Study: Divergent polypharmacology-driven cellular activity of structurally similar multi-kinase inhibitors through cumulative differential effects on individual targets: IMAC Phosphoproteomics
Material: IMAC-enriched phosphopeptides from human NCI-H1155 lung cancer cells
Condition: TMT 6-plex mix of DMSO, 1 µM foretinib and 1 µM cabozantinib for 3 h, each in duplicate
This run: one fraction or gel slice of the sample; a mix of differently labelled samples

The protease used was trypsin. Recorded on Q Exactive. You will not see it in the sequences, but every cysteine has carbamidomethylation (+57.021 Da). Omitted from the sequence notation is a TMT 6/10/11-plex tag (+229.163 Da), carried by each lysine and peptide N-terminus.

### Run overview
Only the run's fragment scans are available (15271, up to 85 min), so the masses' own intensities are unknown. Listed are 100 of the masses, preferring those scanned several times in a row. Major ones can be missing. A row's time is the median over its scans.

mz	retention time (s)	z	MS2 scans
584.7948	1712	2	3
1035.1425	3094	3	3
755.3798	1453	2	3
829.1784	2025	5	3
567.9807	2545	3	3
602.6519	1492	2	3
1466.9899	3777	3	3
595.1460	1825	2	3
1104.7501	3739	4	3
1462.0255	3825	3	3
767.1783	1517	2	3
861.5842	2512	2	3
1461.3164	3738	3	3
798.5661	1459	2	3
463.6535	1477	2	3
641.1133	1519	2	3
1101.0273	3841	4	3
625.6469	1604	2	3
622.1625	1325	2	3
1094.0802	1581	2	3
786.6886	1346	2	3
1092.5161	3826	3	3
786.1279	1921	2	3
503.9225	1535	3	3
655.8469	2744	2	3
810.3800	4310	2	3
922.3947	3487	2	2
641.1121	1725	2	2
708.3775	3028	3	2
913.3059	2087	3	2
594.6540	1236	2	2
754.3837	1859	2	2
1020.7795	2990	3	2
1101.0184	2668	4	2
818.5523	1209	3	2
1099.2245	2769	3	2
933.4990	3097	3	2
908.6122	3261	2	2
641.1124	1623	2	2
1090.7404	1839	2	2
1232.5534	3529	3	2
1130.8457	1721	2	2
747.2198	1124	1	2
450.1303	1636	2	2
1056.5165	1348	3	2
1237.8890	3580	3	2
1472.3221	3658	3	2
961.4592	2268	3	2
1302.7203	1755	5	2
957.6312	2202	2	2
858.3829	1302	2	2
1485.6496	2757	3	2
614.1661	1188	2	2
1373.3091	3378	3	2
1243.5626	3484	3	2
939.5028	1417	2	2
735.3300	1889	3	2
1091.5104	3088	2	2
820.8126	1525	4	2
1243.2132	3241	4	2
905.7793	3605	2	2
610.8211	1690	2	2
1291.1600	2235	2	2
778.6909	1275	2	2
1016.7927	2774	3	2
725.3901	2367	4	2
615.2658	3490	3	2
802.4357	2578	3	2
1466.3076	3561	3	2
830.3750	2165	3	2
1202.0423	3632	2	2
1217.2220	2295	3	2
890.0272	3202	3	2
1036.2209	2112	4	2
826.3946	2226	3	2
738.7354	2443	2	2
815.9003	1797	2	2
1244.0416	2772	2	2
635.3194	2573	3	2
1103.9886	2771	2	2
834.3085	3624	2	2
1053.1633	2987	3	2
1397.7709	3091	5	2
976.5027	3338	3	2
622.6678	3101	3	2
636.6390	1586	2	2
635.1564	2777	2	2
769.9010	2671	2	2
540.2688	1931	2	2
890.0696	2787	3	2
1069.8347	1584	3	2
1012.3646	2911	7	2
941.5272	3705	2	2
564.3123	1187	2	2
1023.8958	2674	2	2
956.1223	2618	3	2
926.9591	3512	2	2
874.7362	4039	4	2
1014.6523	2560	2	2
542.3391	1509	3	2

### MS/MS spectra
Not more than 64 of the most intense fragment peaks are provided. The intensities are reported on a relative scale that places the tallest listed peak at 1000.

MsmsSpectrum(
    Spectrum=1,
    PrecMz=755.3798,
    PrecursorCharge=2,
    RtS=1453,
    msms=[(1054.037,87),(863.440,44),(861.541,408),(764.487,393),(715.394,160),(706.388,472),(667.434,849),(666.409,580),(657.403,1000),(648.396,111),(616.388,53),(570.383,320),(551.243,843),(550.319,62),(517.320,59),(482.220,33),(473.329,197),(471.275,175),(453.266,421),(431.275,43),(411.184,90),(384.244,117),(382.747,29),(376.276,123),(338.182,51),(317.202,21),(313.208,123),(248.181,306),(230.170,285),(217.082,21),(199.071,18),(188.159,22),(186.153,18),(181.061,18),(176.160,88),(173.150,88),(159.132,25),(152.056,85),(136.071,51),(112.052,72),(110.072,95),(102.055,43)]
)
What each peak is:
  376.276 y1
  473.329 y2
  570.383 y3
  667.434 y4
  764.487 y5
  382.747 y5++
  861.541 y6
  431.275 y6++
  411.184 b1
  482.220 b2
  384.244 b2-H3PO4
  551.243 b3-H3PO4
  706.388 precursor-H3PO4++
  230.170 tag ion
Rank 1: T[Phospho]AS[Phospho]PPPPPK 0.99
From: Serine/arginine repetitive matrix protein 1 (SRRM1, Q8IYB3)

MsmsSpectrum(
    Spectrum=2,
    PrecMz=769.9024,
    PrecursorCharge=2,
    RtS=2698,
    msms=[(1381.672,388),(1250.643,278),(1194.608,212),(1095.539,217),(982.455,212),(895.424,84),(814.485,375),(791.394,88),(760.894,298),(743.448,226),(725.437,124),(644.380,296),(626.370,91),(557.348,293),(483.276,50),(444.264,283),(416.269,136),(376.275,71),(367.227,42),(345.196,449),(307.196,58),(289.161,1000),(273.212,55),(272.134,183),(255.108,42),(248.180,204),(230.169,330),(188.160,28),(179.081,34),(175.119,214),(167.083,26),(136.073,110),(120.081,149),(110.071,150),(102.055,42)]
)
What each peak is:
  175.119 y1
  289.161 y2
  895.424 y8
  982.455 y9
  1095.539 y10
  1194.608 y11
  345.196 b1
  444.264 b2
  557.348 b3
  644.380 b4
  743.448 b5
  814.485 b6
  1250.643 b10
  272.134 y2-NH3
  626.370 b4-H2O
  725.437 b5-H2O
  416.269 a2
  760.894 precursor-H2O++
  120.081 imm. F
  230.169 tag ion
Rank 1: DVLSVAFSSDNR 0.99
From: Small ribosomal subunit protein RACK1 (RACK1, P63244)

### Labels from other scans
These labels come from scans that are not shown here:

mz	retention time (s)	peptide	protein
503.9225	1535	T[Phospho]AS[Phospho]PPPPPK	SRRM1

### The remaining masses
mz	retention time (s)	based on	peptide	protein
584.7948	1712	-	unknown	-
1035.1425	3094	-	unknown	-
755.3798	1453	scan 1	T[Phospho]AS[Phospho]PPPPPK	SRRM1
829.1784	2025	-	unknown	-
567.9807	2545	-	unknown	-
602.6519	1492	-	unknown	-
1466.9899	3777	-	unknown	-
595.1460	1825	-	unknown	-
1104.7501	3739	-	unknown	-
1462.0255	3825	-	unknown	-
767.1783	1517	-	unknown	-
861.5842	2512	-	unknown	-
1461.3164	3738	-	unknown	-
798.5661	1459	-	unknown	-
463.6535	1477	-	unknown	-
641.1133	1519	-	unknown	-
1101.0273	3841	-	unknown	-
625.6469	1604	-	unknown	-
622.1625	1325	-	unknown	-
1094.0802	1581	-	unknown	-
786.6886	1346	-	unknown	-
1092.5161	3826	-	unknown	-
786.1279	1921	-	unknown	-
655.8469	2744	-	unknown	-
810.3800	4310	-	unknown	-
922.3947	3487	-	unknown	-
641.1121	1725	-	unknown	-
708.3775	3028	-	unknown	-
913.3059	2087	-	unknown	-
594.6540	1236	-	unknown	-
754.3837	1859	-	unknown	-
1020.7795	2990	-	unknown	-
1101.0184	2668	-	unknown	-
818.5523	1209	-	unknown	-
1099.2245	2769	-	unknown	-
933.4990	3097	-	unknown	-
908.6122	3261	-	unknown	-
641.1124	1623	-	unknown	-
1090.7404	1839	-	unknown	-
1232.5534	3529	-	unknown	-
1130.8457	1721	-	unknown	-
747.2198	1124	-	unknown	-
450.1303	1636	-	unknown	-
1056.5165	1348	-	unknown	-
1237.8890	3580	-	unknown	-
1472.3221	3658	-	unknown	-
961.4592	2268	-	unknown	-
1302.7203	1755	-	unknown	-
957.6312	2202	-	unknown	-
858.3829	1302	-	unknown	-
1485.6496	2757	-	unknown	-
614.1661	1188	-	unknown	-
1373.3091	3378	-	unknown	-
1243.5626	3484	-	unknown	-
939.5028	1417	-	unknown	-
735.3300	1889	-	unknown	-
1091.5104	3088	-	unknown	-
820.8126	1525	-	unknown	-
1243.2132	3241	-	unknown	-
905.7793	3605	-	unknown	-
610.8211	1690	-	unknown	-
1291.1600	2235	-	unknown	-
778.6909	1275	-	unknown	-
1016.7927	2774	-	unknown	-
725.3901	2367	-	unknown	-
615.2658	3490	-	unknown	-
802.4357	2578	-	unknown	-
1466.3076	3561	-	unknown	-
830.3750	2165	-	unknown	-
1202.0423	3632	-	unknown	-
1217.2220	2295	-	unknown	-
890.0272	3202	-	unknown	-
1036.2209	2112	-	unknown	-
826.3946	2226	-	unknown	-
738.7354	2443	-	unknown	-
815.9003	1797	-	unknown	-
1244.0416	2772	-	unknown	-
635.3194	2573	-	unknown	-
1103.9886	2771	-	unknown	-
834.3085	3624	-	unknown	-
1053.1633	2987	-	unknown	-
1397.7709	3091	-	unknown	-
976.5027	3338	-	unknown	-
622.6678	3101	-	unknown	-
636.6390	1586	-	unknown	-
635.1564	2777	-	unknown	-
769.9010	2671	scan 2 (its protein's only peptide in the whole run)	DVLSVAFSSDNR	RACK1 (rests on one peptide)
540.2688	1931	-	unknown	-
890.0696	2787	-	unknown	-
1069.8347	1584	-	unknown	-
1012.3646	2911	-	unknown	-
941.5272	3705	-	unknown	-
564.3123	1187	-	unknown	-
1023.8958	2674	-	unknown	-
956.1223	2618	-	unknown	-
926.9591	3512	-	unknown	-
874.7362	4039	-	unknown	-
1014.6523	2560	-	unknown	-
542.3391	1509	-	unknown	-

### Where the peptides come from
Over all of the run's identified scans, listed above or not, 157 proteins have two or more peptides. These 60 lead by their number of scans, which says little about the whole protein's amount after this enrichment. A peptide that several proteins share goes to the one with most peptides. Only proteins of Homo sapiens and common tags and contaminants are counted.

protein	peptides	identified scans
Serine/arginine repetitive matrix protein 1 (SRRM1, Q8IYB3)	7	20
Heat shock protein HSP 90-alpha (HSP90AA1, P07900)	10	14
Serine/arginine repetitive matrix protein 2 (SRRM2, Q9UQ35)	10	10
Eukaryotic translation initiation factor 3 subunit A (EIF3A, Q14152)	7	8
Eukaryotic translation initiation factor 4B (EIF4B, P23588)	4	7
Matrin-3 (MATR3, P43243)	3	7
Isoform 2 of Tropomyosin alpha-3 chain (TPM3, P06753-2) (or a close relative)	5	6
Nucleolin (NCL, P19338)	3	6
Ubiquitin-like modifier-activating enzyme 1 (UBA1, P22314)	3	6
Myosin-9 (MYH9, P35579)	5	5
Fructose-bisphosphate aldolase A (ALDOA, P04075)	4	5
TP53-binding protein 1 (TP53BP1, Q12888)	4	5
Heterogeneous nuclear ribonucleoprotein M (HNRNPM, P52272)	4	5
Stathmin (STMN1, P16949)	4	5
Tubulin beta-4B chain (TUBB4B, P68371) (or a close relative)	3	5
Endoplasmin (HSP90B1, P14625)	2	5
Actin-related protein 3 (ACTR3, P61158)	2	5
Thyroid hormone receptor-associated protein 3 (THRAP3, Q9Y2W1)	4	4
Microtubule-associated protein 1B (MAP1B, P46821)	4	4
Lupus La protein (SSB, P05455)	4	4
Alpha-enolase (ENO1, P06733)	4	4
Elongation factor 2 (EEF2, P13639)	4	4
Elongation factor 1-gamma (EEF1G, P26641)	4	4
Profilin-1 (PFN1, P07737)	3	4
Heterogeneous nuclear ribonucleoproteins C1/C2 (HNRNPC, P07910)	3	4
Phosphatase and actin regulator 4 (PHACTR4, Q8IZ21)	3	4
DNA excision repair protein ERCC-6-like (ERCC6L, Q2NKX8)	3	4
60 kDa heat shock protein, mitochondrial (HSPD1, P10809)	3	4
Moesin (MSN, P26038)	3	4
14-3-3 protein theta (YWHAQ, P27348)	3	4
Prelamin-A/C (LMNA, P02545)	3	4
Stress-induced-phosphoprotein 1 (STIP1, P31948)	3	4
Serine protease 1 (PRSS1, P00760, Bos taurus), a common contaminant	3	4
Heterogeneous nuclear ribonucleoprotein U (HNRNPU, Q00839)	2	4
Eukaryotic translation initiation factor 4E-binding protein 1 (EIF4EBP1, Q13541)	2	4
Serine/arginine-rich splicing factor 9 (SRSF9, Q13242)	2	4
Small ribosomal subunit protein uS13 (RPS18, P62269)	3	3
Protein SET (SET, Q01105)	3	3
14-3-3 protein epsilon (YWHAE, P62258)	3	3
Glyceraldehyde-3-phosphate dehydrogenase (GAPDH, P04406)	3	3
AP2-associated protein kinase 1 (AAK1, Q2M2I8)	3	3
Calreticulin (CALR, P27797)	3	3
Citrate synthase, mitochondrial (CS, O75390)	3	3
Heat shock protein HSP 90-beta (HSP90AB1, P08238)	3	3
Non-POU domain-containing octamer-binding protein (NONO, Q15233)	3	3
Core histone macro-H2A.1 (MACROH2A1, O75367)	3	3
Adhesion G protein-coupled receptor L2 (ADGRL2, O95490)	3	3
Transitional endoplasmic reticulum ATPase (VCP, P55072)	3	3
Heterogeneous nuclear ribonucleoprotein A1 (HNRNPA1, P09651) (or a close relative)	3	3
Nucleophosmin (NPM1, P06748)	3	3
Annexin A6 (ANXA6, P08133)	3	3
ESF1 homolog (ESF1, Q9H501)	2	3
High mobility group protein HMG-I/HMG-Y (HMGA1, P17096)	2	3
Plectin (PLEC, Q15149)	2	3
Chromosome alignment-maintaining phosphoprotein 1 (CHAMP1, Q96JM3)	2	3
Peptidyl-prolyl cis-trans isomerase A (PPIA, P62937)	2	3
E3 SUMO-protein ligase RanBP2 (RANBP2, P49792)	2	3
Heterogeneous nuclear ribonucleoprotein K (HNRNPK, P61978)	2	3
Eukaryotic translation initiation factor 5B (EIF5B, O60841)	2	3
RNA-binding protein 8A (RBM8A, Q9Y5S9)	2	3